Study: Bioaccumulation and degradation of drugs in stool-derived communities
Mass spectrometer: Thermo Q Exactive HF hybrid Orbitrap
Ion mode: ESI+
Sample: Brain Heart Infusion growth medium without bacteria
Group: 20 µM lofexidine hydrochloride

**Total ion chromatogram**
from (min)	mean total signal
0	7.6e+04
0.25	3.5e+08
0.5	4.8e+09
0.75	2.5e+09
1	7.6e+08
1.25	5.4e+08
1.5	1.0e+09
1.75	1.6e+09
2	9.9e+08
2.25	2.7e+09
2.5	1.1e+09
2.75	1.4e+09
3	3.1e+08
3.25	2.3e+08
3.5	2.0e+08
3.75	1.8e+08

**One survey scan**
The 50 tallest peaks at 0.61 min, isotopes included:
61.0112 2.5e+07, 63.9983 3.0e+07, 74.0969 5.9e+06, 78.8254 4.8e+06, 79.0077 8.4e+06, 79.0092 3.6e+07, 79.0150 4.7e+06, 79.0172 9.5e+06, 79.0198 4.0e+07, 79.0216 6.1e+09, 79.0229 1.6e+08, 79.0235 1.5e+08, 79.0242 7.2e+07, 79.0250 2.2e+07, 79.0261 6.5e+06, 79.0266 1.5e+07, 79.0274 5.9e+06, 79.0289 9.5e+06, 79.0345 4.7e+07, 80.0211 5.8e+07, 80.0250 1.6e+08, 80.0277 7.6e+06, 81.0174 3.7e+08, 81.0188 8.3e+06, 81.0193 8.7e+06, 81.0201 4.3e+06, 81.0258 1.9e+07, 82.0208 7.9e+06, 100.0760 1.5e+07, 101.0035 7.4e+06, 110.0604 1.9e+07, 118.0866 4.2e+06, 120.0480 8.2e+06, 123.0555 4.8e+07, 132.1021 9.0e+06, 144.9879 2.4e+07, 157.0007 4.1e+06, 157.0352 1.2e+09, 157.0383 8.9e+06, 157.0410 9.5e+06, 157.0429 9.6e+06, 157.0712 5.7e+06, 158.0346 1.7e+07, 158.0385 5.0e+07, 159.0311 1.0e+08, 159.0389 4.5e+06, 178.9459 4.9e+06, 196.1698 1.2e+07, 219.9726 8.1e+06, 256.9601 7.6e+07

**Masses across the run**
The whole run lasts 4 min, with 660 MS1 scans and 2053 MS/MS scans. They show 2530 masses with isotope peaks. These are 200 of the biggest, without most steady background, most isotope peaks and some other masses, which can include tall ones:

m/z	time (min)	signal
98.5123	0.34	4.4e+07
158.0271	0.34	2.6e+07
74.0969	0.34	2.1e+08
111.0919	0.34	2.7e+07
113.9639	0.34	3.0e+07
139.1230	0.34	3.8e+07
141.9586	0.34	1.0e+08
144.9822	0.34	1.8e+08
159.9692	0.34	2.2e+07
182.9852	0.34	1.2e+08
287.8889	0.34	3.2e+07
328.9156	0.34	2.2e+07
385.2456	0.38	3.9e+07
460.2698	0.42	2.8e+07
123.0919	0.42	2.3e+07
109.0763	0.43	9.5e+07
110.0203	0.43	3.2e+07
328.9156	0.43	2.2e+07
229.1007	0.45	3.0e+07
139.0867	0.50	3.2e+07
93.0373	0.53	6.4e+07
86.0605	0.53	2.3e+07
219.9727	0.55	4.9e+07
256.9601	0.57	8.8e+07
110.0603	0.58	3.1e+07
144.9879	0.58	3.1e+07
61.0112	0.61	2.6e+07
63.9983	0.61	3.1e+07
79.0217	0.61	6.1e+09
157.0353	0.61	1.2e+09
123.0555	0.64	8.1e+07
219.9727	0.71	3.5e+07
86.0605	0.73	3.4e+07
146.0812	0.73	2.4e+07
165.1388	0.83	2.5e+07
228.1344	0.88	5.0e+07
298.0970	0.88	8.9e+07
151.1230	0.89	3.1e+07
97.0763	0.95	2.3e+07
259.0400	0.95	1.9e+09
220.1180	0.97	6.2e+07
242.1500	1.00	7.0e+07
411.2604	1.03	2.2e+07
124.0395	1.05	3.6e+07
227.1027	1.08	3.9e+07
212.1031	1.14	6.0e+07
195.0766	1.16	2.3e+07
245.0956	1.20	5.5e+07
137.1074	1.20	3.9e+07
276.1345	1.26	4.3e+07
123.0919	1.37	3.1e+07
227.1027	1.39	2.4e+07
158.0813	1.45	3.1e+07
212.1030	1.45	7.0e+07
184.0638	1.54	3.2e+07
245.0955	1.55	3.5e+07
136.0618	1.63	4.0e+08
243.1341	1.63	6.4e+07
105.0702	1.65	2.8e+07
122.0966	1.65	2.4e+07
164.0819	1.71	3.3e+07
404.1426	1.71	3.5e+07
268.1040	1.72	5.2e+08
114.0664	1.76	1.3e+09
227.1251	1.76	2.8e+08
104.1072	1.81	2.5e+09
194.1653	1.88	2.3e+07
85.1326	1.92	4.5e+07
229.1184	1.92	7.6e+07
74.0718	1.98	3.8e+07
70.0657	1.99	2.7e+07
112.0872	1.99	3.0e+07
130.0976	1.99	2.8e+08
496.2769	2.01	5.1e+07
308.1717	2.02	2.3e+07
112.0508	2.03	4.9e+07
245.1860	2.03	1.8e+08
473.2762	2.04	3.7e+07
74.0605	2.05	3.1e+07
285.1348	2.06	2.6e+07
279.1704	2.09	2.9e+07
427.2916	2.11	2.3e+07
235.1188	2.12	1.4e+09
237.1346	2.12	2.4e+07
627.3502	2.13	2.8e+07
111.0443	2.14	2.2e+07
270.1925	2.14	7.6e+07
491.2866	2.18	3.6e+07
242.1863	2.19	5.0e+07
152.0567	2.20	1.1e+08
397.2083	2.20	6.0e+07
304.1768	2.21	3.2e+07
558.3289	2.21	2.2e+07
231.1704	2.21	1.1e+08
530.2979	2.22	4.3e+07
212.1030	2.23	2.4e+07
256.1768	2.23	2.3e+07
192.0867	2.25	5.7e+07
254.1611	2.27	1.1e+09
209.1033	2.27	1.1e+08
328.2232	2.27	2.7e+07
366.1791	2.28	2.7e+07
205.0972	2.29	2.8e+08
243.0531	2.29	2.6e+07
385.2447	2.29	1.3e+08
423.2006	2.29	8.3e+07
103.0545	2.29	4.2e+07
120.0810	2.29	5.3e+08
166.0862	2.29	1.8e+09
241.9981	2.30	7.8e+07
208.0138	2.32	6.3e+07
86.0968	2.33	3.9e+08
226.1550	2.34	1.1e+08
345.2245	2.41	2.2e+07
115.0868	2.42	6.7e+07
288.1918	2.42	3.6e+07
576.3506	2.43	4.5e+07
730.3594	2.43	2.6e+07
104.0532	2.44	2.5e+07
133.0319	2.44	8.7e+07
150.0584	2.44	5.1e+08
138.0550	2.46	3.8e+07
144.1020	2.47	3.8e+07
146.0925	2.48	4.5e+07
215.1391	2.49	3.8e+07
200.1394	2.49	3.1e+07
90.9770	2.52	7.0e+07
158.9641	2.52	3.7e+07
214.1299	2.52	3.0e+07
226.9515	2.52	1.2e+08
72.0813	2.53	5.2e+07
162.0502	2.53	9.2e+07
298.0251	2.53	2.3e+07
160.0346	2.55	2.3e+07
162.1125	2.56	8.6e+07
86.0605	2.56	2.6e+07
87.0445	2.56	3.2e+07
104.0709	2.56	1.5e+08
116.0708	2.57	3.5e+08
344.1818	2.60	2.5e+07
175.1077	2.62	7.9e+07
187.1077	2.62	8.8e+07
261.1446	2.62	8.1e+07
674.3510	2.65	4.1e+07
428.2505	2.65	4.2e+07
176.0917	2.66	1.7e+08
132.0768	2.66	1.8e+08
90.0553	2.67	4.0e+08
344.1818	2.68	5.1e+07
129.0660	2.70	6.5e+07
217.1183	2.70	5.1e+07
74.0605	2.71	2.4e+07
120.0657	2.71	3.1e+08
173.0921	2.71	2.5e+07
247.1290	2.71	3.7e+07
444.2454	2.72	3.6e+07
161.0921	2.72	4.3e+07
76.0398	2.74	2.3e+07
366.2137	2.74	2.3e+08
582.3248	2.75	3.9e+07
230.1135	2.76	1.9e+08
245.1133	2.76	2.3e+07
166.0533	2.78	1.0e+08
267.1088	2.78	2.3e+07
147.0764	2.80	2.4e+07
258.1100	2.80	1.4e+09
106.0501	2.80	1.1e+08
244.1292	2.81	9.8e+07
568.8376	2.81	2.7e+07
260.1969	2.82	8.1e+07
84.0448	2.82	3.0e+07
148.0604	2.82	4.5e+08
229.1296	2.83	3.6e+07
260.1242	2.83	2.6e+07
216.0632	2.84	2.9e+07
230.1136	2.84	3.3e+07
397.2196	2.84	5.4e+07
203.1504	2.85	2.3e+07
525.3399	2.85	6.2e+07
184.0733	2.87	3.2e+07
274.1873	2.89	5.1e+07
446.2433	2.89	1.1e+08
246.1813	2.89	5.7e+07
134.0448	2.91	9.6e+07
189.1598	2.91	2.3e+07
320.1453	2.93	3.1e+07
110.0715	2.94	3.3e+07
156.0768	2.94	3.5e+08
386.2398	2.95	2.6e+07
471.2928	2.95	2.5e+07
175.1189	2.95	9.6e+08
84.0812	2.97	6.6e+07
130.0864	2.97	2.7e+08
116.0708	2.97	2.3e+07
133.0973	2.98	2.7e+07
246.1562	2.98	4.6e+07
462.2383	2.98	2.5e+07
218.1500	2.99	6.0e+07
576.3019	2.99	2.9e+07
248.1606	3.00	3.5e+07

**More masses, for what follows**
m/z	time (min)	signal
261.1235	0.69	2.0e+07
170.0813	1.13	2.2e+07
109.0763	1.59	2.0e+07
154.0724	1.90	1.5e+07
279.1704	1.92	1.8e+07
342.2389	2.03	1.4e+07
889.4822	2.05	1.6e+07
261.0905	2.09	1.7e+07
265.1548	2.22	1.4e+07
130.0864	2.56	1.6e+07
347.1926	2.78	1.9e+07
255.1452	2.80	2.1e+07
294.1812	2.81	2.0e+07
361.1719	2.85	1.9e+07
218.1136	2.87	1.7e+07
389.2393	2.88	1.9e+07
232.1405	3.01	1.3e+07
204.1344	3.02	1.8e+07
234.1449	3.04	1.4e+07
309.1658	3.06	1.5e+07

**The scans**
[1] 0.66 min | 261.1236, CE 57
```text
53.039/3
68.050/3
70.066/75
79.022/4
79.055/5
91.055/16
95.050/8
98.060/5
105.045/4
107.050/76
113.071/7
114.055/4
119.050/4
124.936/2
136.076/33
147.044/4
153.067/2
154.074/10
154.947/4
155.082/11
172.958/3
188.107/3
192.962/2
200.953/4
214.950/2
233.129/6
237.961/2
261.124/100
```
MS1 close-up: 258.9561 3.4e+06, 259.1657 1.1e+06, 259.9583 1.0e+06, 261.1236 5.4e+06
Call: Formula C14H16N2O3, ion [M+H]+. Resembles cyclo(tyrosyl-prolyl) (O=C1C(Cc2ccc(O)cc2)N=C(O)C2CCCN12) but not peak for peak; possibly an isomer.

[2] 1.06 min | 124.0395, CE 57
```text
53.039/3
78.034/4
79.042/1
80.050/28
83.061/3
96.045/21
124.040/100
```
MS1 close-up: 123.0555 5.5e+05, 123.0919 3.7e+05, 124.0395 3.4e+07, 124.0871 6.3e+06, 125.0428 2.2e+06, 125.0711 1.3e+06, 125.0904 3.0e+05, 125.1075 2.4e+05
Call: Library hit: nicotinic acid; C6H5NO2; [M+H]+; c1(C(=O)O)cccnc1. Alternative with the same formula: Isonicotinic acid (O=C(O)c1ccncc1). Belongs to Organoheterocyclic compounds > Pyridines and derivatives.

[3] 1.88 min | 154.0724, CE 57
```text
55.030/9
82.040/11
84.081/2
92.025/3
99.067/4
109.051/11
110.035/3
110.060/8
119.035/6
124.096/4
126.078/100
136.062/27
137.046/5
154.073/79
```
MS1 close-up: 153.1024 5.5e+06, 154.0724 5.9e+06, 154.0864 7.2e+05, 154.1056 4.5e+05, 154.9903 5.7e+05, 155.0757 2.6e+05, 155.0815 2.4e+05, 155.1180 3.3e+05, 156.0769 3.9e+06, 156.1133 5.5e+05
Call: Level 2: C5H7N5O | [M+H]+ | Nc1ncnc(N)c1NC=O

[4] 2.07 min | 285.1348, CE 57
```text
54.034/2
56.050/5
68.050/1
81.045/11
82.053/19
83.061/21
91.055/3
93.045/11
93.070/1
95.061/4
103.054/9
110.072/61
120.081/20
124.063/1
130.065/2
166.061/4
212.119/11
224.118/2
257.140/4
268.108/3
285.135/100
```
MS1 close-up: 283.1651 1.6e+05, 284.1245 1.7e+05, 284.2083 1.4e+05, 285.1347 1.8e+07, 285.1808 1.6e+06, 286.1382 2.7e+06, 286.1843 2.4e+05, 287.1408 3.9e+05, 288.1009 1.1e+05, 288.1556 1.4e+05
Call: [M+H]+ of C15H16N4O2; a weak lead is CYCLO(-HIS-PHE), O=C1NC(Cc2cnc[nH]2)C(=O)NC1Cc1ccccc1 or something close to it. Likely class: Carboxylic acids and derivatives.

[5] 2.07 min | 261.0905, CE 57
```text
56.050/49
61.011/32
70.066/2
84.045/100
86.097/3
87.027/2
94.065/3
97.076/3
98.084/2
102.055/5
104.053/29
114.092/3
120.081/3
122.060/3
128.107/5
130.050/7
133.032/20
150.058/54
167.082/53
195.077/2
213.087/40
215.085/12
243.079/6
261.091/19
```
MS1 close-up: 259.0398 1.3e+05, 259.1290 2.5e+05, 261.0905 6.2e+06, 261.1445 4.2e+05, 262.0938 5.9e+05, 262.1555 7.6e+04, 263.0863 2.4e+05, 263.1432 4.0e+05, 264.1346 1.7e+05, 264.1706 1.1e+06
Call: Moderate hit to PyroGlu-Met, CSCCC(NC(=O)C1CCC(=O)N1)C(=O)O; C10H16N2O4S as [M+H]+. The formula is firmer than the structure.

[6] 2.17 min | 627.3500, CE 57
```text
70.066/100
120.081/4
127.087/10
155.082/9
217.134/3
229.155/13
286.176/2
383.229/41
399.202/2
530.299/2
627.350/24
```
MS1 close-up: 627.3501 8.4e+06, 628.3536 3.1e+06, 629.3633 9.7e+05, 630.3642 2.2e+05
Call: [M+H]+ of C32H46N6O7; probably Isoleucine, L-prolyl-phenylalanyl-prolylglycyl-prolyl-, CCC(C)C(NC(=O)C1CCCN1C(=O)CNC(=O)C1CCCN1C(=O)C(Cc1ccccc1)NC(=O)C1CCCN1)C(=O)O or a near isomer. Likely class: Polypeptides.

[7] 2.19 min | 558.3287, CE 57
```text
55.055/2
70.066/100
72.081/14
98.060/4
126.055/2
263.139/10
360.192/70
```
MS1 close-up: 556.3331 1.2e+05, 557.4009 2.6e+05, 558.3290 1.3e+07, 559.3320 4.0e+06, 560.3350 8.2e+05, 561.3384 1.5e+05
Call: [M+H]+ of C29H43N5O6; probably CC(C)C(N)C(=O)NC(C(=O)N1CCCC1C(=O)N1CCCC1C(=O)NC(Cc1ccccc1)C(=O)O)C(C)C or a near isomer. Likely class: Polypeptides.

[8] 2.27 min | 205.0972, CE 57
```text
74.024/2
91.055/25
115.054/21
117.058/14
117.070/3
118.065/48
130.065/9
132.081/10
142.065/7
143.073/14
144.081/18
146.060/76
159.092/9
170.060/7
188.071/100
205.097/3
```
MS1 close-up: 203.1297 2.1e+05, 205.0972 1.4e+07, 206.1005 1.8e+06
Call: C11H12N2O2, seen as [M+H]+. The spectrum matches Tryptophan, NC(Cc1c[nH]c2ccccc12)C(=O)O (MSI level 2).

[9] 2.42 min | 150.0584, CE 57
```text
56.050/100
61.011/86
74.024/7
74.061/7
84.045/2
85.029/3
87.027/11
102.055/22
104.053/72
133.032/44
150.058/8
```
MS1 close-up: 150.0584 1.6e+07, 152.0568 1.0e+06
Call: Putatively Methionine (C5H11NO2S, [M+H]+): CSCCC(N)C(=O)O

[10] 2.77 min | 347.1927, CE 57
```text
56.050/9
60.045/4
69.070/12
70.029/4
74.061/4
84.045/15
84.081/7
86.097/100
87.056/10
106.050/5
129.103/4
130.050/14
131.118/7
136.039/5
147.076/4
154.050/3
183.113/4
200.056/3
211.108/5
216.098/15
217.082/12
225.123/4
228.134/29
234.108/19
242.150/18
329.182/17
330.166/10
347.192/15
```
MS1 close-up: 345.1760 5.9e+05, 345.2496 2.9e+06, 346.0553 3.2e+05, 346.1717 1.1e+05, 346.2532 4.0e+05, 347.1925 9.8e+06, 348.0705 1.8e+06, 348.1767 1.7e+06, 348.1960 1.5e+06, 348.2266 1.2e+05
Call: Losses from the precursor: NH3 to 330.166, H2O to 329.182. [M+H]+ of C14H26N4O6; a weak lead is Ile-Asn-Thr, CCC(C)C(N)C(=O)NC(CC(N)=O)C(=O)NC(C(=O)O)C(C)O or something close to it. Likely class: Polypeptides.
Candidates for C14H26N4O6 [M+H]+, with the chance of each:
Ile-Asn-Thr, CCC(C)C(N)C(=O)NC(CC(N)=O)C(=O)NC(C(=O)O)C(C)O: 0.42
Leu-Asn-Thr, CC(C)CC(N)C(=O)NC(CC(N)=O)C(=O)NC(C(=O)O)C(C)O: 0.07
none of these: 0.51

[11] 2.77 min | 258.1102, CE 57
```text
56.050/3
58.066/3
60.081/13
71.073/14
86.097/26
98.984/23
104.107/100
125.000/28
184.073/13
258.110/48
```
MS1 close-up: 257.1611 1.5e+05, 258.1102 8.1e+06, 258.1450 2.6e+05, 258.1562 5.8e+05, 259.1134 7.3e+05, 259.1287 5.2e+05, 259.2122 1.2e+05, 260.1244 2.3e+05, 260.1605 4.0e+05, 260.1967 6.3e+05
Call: Glycero-3-phosphocholine, C8H20NO6P, [M+H]+, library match (level 2). SMILES OC(CO)COP(=O)([O-])OCC[N+](C)(C)C

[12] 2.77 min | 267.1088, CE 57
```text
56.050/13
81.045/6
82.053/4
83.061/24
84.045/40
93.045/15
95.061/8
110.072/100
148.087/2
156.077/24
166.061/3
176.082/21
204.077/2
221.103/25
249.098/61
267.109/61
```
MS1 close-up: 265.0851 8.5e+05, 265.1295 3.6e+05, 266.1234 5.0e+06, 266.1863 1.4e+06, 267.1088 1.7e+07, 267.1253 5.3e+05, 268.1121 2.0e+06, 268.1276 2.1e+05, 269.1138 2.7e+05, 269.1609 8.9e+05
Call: Losses from the precursor: H2O to 249.098, CH2O2 to 221.103. [M+H]+ of C11H14N4O4; a weak lead is O=C1CCC(C(=O)NC(Cc2cnc[nH]2)C(=O)O)N1 or something close to it. Likely class: Carboxylic acids and derivatives.

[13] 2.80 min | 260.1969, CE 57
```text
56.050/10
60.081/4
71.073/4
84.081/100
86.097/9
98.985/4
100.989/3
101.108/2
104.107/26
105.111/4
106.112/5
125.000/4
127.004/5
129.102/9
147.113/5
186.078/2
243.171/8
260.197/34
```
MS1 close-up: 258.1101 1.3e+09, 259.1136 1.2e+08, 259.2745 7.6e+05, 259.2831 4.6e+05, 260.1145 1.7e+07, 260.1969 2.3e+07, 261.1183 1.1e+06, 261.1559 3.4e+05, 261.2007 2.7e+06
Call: Level 3: C12H25N3O3 | [M+H]+ | H-Lys-Leu-OH or isomer | CC(C)CC(NC(=O)C(N)CCCCN)C(=O)O

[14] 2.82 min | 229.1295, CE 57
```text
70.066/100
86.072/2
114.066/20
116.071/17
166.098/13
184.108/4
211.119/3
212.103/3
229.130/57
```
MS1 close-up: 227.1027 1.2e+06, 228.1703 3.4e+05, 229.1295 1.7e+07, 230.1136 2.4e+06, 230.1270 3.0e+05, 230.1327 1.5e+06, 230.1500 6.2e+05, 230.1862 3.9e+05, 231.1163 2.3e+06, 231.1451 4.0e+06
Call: Level 3: C9H16N4O3 | [M+H]+ | N(delta)-(5-Methyl-4-oxo-2-imidazolin-2-yl)ornithine or isomer | CC1N=C(NCCCC(N)C(=O)O)NC1=O Could also be Cc1[nH]c(NCCCC(N)C(=O)O)nc1O. Compound class: Organic acids and derivatives > Carboxylic acids and derivatives.

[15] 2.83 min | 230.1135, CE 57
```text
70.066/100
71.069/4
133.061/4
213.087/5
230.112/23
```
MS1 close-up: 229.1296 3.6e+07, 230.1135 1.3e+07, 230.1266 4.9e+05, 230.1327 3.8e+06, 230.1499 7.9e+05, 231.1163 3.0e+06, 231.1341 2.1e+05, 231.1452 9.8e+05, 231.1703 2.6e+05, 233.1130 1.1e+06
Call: [M+H]+ of C9H15N3O4; a weak lead is prolylasparagine, NC(=O)CC(NC(=O)C1CCCN1)C(=O)O or something close to it. Likely class: Peptidomimetics.

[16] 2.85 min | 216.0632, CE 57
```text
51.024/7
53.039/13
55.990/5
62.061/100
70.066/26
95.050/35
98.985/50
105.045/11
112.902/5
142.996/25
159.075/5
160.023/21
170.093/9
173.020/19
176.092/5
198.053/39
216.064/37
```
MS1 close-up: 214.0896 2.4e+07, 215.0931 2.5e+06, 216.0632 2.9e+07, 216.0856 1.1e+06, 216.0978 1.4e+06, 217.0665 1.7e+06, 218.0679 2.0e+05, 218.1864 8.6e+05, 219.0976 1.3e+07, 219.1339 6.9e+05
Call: Losses from the precursor: H2O to 198.053. [M+H]+ of C5H14NO6P, probably glycerol-3-phosphoethanolamine, NCCOP(=O)(O)OCC(O)CO.
Candidates for C5H14NO6P [M+H]+, with the chance of each:
glycerol-3-phosphoethanolamine, NCCOP(=O)(O)OCC(O)CO: 0.87
none of these: 0.13

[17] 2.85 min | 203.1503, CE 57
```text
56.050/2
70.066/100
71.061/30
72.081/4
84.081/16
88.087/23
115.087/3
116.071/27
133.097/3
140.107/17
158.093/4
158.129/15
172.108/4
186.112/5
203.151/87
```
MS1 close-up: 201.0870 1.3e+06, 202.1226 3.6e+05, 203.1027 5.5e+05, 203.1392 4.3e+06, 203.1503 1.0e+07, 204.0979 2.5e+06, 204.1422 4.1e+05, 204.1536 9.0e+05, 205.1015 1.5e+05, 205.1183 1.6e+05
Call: Losses from the precursor: CH3NO to 158.129. [M+H]+ of C8H18N4O2; best candidate, uncertain: Symmetric dimethylarginine, CN=C(NC)NCCCC(N)C(=O)O. Likely class: Carboxylic acids and derivatives.
Candidates for C8H18N4O2 [M+H]+, with the chance of each:
Symmetric dimethylarginine, CN=C(NC)NCCCC(N)C(=O)O: 0.63
N,N-dimethylarginine, [H]N=C(NCCCC(N)C(=O)O)N(C)C: 0.03
none of these: 0.34

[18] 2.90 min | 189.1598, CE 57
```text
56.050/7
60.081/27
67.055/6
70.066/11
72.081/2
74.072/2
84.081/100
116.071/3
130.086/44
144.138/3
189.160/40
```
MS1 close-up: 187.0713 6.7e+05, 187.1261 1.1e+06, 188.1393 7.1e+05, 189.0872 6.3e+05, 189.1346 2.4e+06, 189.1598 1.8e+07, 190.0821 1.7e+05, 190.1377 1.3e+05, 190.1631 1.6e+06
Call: Level 2: Nepsilon,nepsilon,nepsilon-trimethyllysine | C9H20N2O2 | [M+H]+ | C[N+](C)(C)CCCCC(N)C(=O)[O-]. Compound class: Carboxylic acids and derivatives.

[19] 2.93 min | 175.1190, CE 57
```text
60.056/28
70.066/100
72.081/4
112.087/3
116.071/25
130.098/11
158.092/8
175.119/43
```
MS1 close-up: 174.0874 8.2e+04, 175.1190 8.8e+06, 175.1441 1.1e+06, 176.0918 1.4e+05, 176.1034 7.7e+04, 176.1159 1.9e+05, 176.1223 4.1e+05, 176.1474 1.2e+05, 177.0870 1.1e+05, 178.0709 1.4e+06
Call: Neutral formula C6H14N4O2 ([M+H]+); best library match Arginine, SMILES O=C(O)C(N)CCCNC(=N)N. (Organic acids and derivatives / Carboxylic acids and derivatives)

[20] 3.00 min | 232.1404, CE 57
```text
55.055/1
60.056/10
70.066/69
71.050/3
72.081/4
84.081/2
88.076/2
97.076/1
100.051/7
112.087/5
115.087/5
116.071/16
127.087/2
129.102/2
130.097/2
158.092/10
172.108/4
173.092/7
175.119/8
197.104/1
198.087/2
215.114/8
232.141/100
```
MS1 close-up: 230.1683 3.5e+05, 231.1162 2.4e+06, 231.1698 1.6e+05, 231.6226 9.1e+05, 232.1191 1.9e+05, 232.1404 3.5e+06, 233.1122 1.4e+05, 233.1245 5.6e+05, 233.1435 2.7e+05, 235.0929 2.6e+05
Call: Losses from the precursor: NH3 to 215.114. [M+H]+ of C8H17N5O3; a weak lead is Gly-Arg, N=C(N)NCCCC(NC(=O)CN)C(=O)O or something close to it. Likely class: Carboxylic acids and derivatives.

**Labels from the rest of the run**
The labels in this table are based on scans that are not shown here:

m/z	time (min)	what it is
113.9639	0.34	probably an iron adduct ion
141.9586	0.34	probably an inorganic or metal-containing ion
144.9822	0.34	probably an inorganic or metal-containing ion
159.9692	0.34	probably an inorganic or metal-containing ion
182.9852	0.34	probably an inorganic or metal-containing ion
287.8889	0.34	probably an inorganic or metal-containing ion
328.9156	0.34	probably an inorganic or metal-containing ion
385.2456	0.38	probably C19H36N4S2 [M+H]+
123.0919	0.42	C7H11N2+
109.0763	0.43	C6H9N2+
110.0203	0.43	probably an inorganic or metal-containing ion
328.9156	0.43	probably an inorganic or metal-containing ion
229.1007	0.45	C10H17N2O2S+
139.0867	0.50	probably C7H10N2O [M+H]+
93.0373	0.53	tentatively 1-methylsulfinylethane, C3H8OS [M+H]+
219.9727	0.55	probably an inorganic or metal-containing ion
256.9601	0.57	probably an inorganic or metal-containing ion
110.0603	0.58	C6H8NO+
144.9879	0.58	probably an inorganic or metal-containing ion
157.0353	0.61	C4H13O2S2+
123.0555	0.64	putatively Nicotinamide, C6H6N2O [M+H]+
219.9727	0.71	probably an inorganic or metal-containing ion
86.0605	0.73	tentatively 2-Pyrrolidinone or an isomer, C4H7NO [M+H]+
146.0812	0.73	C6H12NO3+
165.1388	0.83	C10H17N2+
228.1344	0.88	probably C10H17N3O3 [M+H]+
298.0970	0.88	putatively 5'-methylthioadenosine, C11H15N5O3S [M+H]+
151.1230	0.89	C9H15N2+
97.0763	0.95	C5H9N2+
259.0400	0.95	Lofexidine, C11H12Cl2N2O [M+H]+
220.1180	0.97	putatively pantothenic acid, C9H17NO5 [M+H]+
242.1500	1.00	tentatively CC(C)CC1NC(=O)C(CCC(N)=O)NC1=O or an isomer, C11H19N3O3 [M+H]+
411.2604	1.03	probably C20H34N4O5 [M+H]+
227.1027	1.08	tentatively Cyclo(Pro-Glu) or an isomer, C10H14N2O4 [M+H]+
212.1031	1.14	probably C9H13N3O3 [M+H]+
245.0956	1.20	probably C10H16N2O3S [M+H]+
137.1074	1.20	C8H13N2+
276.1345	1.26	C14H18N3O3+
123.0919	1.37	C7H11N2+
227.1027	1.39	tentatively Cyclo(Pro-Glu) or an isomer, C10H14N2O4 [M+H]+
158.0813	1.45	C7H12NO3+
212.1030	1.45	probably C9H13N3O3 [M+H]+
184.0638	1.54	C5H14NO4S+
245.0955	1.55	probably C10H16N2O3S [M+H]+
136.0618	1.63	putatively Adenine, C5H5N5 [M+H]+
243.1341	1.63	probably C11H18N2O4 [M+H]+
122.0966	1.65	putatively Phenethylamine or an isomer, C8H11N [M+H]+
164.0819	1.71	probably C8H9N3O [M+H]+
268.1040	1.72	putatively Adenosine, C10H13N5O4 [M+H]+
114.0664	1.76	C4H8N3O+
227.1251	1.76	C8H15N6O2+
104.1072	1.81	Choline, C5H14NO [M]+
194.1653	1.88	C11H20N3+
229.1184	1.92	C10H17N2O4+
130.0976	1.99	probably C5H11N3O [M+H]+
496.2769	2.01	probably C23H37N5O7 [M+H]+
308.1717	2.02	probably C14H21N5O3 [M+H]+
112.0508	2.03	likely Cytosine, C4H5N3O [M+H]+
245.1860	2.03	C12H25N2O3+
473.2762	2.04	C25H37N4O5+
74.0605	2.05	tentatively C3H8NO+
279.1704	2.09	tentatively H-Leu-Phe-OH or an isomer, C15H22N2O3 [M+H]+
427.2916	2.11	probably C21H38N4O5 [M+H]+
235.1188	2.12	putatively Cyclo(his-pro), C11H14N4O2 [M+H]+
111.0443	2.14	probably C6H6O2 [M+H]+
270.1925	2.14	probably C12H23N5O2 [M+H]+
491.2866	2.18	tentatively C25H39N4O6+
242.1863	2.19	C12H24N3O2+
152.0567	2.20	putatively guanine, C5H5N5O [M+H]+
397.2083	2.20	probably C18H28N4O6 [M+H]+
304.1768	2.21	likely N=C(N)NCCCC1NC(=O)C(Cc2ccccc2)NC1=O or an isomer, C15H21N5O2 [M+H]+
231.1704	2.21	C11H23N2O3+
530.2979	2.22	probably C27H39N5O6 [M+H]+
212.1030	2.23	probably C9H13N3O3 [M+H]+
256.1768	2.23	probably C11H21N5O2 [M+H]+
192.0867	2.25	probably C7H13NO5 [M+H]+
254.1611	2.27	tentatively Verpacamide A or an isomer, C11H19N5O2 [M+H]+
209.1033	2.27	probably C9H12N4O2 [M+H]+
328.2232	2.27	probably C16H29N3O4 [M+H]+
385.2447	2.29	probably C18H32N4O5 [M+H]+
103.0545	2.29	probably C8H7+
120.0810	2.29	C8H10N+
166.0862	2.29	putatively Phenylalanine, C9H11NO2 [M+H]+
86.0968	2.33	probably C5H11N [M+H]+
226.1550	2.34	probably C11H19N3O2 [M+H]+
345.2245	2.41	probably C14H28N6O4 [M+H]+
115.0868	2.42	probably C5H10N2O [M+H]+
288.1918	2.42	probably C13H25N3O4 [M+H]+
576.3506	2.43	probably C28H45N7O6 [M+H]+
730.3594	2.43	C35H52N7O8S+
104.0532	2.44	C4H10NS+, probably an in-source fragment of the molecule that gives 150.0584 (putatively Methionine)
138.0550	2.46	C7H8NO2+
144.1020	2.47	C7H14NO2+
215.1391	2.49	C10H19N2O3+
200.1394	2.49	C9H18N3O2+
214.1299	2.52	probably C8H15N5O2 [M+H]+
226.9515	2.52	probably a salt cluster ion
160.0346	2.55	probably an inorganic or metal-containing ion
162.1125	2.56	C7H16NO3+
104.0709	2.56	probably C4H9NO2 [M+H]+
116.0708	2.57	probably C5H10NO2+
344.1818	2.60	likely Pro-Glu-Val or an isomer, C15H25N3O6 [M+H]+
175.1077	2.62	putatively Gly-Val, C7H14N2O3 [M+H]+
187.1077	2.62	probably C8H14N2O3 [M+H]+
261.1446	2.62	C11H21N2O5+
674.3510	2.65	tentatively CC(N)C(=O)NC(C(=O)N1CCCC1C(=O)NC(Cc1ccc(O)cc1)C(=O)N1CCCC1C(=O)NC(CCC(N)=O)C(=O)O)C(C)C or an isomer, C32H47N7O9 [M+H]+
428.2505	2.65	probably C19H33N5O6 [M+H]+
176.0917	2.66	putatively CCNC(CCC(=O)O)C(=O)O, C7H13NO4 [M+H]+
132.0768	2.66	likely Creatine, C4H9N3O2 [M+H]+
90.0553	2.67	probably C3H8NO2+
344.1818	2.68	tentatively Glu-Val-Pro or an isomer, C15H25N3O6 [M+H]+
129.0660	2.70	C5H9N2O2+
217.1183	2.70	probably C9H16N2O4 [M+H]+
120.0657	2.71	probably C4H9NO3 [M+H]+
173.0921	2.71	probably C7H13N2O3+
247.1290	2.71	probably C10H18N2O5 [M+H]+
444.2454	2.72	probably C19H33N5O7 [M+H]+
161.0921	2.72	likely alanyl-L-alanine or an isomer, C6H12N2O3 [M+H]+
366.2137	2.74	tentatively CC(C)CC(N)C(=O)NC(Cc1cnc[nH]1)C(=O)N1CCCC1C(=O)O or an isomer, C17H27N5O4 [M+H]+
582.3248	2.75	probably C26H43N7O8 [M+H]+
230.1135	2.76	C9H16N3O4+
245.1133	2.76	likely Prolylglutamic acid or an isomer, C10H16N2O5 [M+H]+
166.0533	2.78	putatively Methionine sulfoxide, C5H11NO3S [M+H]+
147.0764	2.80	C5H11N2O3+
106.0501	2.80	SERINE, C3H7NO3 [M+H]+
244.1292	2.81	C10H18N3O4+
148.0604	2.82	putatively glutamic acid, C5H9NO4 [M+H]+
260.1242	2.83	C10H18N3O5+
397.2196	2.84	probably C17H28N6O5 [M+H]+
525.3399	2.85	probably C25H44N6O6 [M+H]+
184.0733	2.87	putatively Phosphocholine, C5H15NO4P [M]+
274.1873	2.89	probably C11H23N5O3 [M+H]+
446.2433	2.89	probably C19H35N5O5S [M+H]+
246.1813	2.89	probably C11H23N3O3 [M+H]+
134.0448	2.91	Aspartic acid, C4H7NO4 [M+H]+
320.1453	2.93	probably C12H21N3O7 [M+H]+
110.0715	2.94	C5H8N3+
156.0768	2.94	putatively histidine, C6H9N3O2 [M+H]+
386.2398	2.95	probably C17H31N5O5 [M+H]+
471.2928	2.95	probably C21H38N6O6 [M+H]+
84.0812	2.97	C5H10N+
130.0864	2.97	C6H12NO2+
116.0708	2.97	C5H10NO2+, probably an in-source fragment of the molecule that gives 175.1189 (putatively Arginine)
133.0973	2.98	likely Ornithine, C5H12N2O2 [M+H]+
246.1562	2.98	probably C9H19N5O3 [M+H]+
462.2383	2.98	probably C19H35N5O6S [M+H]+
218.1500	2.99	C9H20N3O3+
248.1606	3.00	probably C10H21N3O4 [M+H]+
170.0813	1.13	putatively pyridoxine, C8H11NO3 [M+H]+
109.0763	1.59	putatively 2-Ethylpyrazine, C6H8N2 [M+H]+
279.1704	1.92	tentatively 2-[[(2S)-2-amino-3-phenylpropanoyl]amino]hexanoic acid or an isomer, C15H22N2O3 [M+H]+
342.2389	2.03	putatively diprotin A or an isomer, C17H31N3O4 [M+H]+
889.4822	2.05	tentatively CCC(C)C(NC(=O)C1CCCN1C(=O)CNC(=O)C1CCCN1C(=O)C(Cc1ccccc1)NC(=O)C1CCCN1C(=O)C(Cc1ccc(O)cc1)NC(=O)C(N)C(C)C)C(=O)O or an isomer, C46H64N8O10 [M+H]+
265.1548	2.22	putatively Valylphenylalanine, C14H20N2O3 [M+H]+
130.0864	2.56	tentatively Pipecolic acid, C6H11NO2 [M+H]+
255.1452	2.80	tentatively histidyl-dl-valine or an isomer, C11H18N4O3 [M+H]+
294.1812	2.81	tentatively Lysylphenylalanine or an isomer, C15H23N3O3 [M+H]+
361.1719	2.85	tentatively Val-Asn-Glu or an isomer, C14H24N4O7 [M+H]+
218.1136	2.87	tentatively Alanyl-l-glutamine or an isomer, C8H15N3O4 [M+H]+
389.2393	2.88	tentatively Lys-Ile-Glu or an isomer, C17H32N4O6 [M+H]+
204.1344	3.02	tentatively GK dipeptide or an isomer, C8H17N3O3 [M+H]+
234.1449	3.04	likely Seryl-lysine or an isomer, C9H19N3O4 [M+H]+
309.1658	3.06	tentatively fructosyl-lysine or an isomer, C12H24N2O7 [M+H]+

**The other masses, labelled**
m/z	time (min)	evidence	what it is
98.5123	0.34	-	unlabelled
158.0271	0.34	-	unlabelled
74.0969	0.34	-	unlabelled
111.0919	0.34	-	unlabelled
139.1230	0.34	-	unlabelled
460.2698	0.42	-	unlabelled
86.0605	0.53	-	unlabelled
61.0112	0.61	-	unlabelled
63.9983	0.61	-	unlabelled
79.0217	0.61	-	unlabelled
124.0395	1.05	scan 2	putatively nicotinic acid or an isomer, C6H5NO2 [M+H]+
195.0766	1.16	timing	probably [M+H-NH3]+ of the molecule that gives 212.1031 (C9H13N3O3)
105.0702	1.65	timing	probably [M+H-NH3]+ of the molecule that gives 122.0966 (putatively Phenethylamine or an isomer)
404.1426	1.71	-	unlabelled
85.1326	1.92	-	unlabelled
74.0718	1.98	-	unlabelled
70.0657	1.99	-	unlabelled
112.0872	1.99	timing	probably [M+H-H2O]+ of the molecule that gives 130.0976 (C5H11N3O)
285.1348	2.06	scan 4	tentatively CYCLO(-HIS-PHE) or an isomer, C15H16N4O2 [M+H]+
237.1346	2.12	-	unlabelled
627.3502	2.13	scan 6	likely Isoleucine, L-prolyl-phenylalanyl-prolylglycyl-prolyl- or an isomer, C32H46N6O7 [M+H]+
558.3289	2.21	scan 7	likely CC(C)C(N)C(=O)NC(C(=O)N1CCCC1C(=O)N1CCCC1C(=O)NC(Cc1ccccc1)C(=O)O)C(C)C or an isomer, C29H43N5O6 [M+H]+
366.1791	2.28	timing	probably [M+K]+ of the molecule that gives 328.2232 (C16H29N3O4)
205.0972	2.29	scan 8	putatively Tryptophan, C11H12N2O2 [M+H]+
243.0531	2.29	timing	probably [M+K]+ of the molecule that gives 205.0972 (putatively Tryptophan)
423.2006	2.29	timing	probably [M+K]+ of the molecule that gives 385.2447 (C18H32N4O5)
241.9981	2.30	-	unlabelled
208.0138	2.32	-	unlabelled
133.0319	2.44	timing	probably [M+H-NH3]+ of the molecule that gives 150.0584 (putatively Methionine)
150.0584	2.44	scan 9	putatively Methionine, C5H11NO2S [M+H]+
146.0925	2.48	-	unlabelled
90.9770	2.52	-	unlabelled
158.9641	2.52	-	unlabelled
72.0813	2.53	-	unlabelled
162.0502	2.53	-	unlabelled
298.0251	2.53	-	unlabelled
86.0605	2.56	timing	probably [M+H-H2O]+ of the molecule that gives 104.0709 (C4H9NO2)
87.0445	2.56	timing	probably [M+H-NH3]+ of the molecule that gives 104.0709 (C4H9NO2)
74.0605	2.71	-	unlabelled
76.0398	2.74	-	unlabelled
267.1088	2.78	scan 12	tentatively O=C1CCC(C(=O)NC(Cc2cnc[nH]2)C(=O)O)N1 or an isomer, C11H14N4O4 [M+H]+
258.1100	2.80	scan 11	putatively Glycero-3-phosphocholine, C8H20NO6P [M+H]+
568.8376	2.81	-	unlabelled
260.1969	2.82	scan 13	tentatively H-Lys-Leu-OH or an isomer, C12H25N3O3 [M+H]+
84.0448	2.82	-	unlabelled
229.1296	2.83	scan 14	tentatively N(delta)-(5-Methyl-4-oxo-2-imidazolin-2-yl)ornithine or an isomer, C9H16N4O3 [M+H]+
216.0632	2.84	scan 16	likely glycerol-3-phosphoethanolamine, C5H14NO6P [M+H]+
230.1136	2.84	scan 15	tentatively prolylasparagine or an isomer, C9H15N3O4 [M+H]+
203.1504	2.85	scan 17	tentatively Symmetric dimethylarginine, C8H18N4O2 [M+H]+
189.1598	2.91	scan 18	putatively Nepsilon,nepsilon,nepsilon-trimethyllysine, C9H20N2O2 [M+H]+
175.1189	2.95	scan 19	putatively Arginine, C6H14N4O2 [M+H]+
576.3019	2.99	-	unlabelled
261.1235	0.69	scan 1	tentatively cyclo(tyrosyl-prolyl) or an isomer, C14H16N2O3 [M+H]+
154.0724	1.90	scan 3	putatively Nc1ncnc(N)c1NC=O, C5H7N5O [M+H]+
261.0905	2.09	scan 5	tentatively PyroGlu-Met or an isomer, C10H16N2O4S [M+H]+
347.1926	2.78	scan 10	tentatively Ile-Asn-Thr or an isomer, C14H26N4O6 [M+H]+
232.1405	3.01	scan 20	tentatively Gly-Arg or an isomer, C8H17N5O3 [M+H]+

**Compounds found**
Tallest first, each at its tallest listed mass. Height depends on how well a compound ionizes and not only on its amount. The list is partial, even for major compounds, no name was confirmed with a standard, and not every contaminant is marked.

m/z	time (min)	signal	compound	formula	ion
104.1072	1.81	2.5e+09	Choline	C5H14NO	[M]+
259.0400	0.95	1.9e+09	Lofexidine	C11H12Cl2N2O	[M+H]+
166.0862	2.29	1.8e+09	putatively Phenylalanine	C9H11NO2	[M+H]+
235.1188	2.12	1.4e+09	putatively Cyclo(his-pro)	C11H14N4O2	[M+H]+
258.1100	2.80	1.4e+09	putatively Glycero-3-phosphocholine	C8H20NO6P	[M+H]+
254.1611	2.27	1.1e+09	tentatively Verpacamide A or an isomer	C11H19N5O2	[M+H]+
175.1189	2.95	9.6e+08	putatively Arginine	C6H14N4O2	[M+H]+
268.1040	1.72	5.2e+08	putatively Adenosine	C10H13N5O4	[M+H]+
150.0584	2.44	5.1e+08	putatively Methionine	C5H11NO2S	[M+H]+
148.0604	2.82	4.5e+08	putatively glutamic acid	C5H9NO4	[M+H]+
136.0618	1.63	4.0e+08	putatively Adenine	C5H5N5	[M+H]+
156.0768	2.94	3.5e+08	putatively histidine	C6H9N3O2	[M+H]+
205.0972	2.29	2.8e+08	putatively Tryptophan	C11H12N2O2	[M+H]+
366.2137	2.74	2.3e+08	tentatively CC(C)CC(N)C(=O)NC(Cc1cnc[nH]1)C(=O)N1CCCC1C(=O)O or an isomer	C17H27N5O4	[M+H]+
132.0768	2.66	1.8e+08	likely Creatine	C4H9N3O2	[M+H]+
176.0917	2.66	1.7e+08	putatively CCNC(CCC(=O)O)C(=O)O	C7H13NO4	[M+H]+
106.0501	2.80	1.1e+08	SERINE	C3H7NO3	[M+H]+
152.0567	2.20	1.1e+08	putatively guanine	C5H5N5O	[M+H]+
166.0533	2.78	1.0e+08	putatively Methionine sulfoxide	C5H11NO3S	[M+H]+
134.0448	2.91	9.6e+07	Aspartic acid	C4H7NO4	[M+H]+
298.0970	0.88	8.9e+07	putatively 5'-methylthioadenosine	C11H15N5O3S	[M+H]+
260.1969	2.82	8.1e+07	tentatively H-Lys-Leu-OH or an isomer	C12H25N3O3	[M+H]+
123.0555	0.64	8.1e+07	putatively Nicotinamide	C6H6N2O	[M+H]+
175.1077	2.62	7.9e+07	putatively Gly-Val	C7H14N2O3	[M+H]+
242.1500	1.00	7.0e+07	tentatively CC(C)CC1NC(=O)C(CCC(N)=O)NC1=O or an isomer	C11H19N3O3	[M+H]+
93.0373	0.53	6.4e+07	tentatively 1-methylsulfinylethane	C3H8OS	[M+H]+
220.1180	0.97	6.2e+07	putatively pantothenic acid	C9H17NO5	[M+H]+
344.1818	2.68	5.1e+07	tentatively Glu-Val-Pro or an isomer	C15H25N3O6	[M+H]+
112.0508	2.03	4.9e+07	likely Cytosine	C4H5N3O	[M+H]+
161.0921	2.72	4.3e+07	likely alanyl-L-alanine or an isomer	C6H12N2O3	[M+H]+
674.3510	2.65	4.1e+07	tentatively CC(N)C(=O)NC(C(=O)N1CCCC1C(=O)NC(Cc1ccc(O)cc1)C(=O)N1CCCC1C(=O)NC(CCC(N)=O)C(=O)O)C(C)C or an isomer	C32H47N7O9	[M+H]+
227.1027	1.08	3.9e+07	tentatively Cyclo(Pro-Glu) or an isomer	C10H14N2O4	[M+H]+
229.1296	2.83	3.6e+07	tentatively N(delta)-(5-Methyl-4-oxo-2-imidazolin-2-yl)ornithine or an isomer	C9H16N4O3	[M+H]+
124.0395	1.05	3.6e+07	putatively nicotinic acid or an isomer	C6H5NO2	[M+H]+
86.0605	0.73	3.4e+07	tentatively 2-Pyrrolidinone or an isomer	C4H7NO	[M+H]+
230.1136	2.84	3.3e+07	tentatively prolylasparagine or an isomer	C9H15N3O4	[M+H]+
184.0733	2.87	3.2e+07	putatively Phosphocholine	C5H15NO4P	[M]+
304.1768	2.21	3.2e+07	likely N=C(N)NCCCC1NC(=O)C(Cc2ccccc2)NC1=O or an isomer	C15H21N5O2	[M+H]+
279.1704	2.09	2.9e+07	tentatively H-Leu-Phe-OH or an isomer	C15H22N2O3	[M+H]+
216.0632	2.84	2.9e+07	likely glycerol-3-phosphoethanolamine	C5H14NO6P	[M+H]+
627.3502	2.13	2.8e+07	likely Isoleucine, L-prolyl-phenylalanyl-prolylglycyl-prolyl- or an isomer	C32H46N6O7	[M+H]+
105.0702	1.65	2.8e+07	putatively Phenethylamine or an isomer	C8H11N	probably [M+H-NH3]+
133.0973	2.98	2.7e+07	likely Ornithine	C5H12N2O2	[M+H]+
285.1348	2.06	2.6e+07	tentatively CYCLO(-HIS-PHE) or an isomer	C15H16N4O2	[M+H]+
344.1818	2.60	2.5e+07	likely Pro-Glu-Val or an isomer	C15H25N3O6	[M+H]+
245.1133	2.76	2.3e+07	likely Prolylglutamic acid or an isomer	C10H16N2O5	[M+H]+
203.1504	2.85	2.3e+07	tentatively Symmetric dimethylarginine	C8H18N4O2	[M+H]+
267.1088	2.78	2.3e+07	tentatively O=C1CCC(C(=O)NC(Cc2cnc[nH]2)C(=O)O)N1 or an isomer	C11H14N4O4	[M+H]+
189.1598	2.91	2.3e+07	putatively Nepsilon,nepsilon,nepsilon-trimethyllysine	C9H20N2O2	[M+H]+
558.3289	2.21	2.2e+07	likely CC(C)C(N)C(=O)NC(C(=O)N1CCCC1C(=O)N1CCCC1C(=O)NC(Cc1ccccc1)C(=O)O)C(C)C or an isomer	C29H43N5O6	[M+H]+
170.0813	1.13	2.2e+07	putatively pyridoxine	C8H11NO3	[M+H]+
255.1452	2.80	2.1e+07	tentatively histidyl-dl-valine or an isomer	C11H18N4O3	[M+H]+
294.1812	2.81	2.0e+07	tentatively Lysylphenylalanine or an isomer	C15H23N3O3	[M+H]+
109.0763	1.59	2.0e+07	putatively 2-Ethylpyrazine	C6H8N2	[M+H]+
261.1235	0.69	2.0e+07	tentatively cyclo(tyrosyl-prolyl) or an isomer	C14H16N2O3	[M+H]+
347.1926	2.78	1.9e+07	tentatively Ile-Asn-Thr or an isomer	C14H26N4O6	[M+H]+
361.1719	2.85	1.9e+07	tentatively Val-Asn-Glu or an isomer	C14H24N4O7	[M+H]+
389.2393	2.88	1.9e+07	tentatively Lys-Ile-Glu or an isomer	C17H32N4O6	[M+H]+
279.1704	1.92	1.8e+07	tentatively 2-[[(2S)-2-amino-3-phenylpropanoyl]amino]hexanoic acid or an isomer	C15H22N2O3	[M+H]+
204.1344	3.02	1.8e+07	tentatively GK dipeptide or an isomer	C8H17N3O3	[M+H]+
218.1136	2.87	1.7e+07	tentatively Alanyl-l-glutamine or an isomer	C8H15N3O4	[M+H]+
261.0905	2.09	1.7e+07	tentatively PyroGlu-Met or an isomer	C10H16N2O4S	[M+H]+
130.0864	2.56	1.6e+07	tentatively Pipecolic acid	C6H11NO2	[M+H]+
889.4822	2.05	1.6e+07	tentatively CCC(C)C(NC(=O)C1CCCN1C(=O)CNC(=O)C1CCCN1C(=O)C(Cc1ccccc1)NC(=O)C1CCCN1C(=O)C(Cc1ccc(O)cc1)NC(=O)C(N)C(C)C)C(=O)O or an isomer	C46H64N8O10	[M+H]+
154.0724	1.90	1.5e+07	putatively Nc1ncnc(N)c1NC=O	C5H7N5O	[M+H]+
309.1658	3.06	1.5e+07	tentatively fructosyl-lysine or an isomer	C12H24N2O7	[M+H]+
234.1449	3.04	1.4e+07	likely Seryl-lysine or an isomer	C9H19N3O4	[M+H]+
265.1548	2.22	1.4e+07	putatively Valylphenylalanine	C14H20N2O3	[M+H]+
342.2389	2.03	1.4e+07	putatively diprotin A or an isomer	C17H31N3O4	[M+H]+
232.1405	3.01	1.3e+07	tentatively Gly-Arg or an isomer	C8H17N5O3	[M+H]+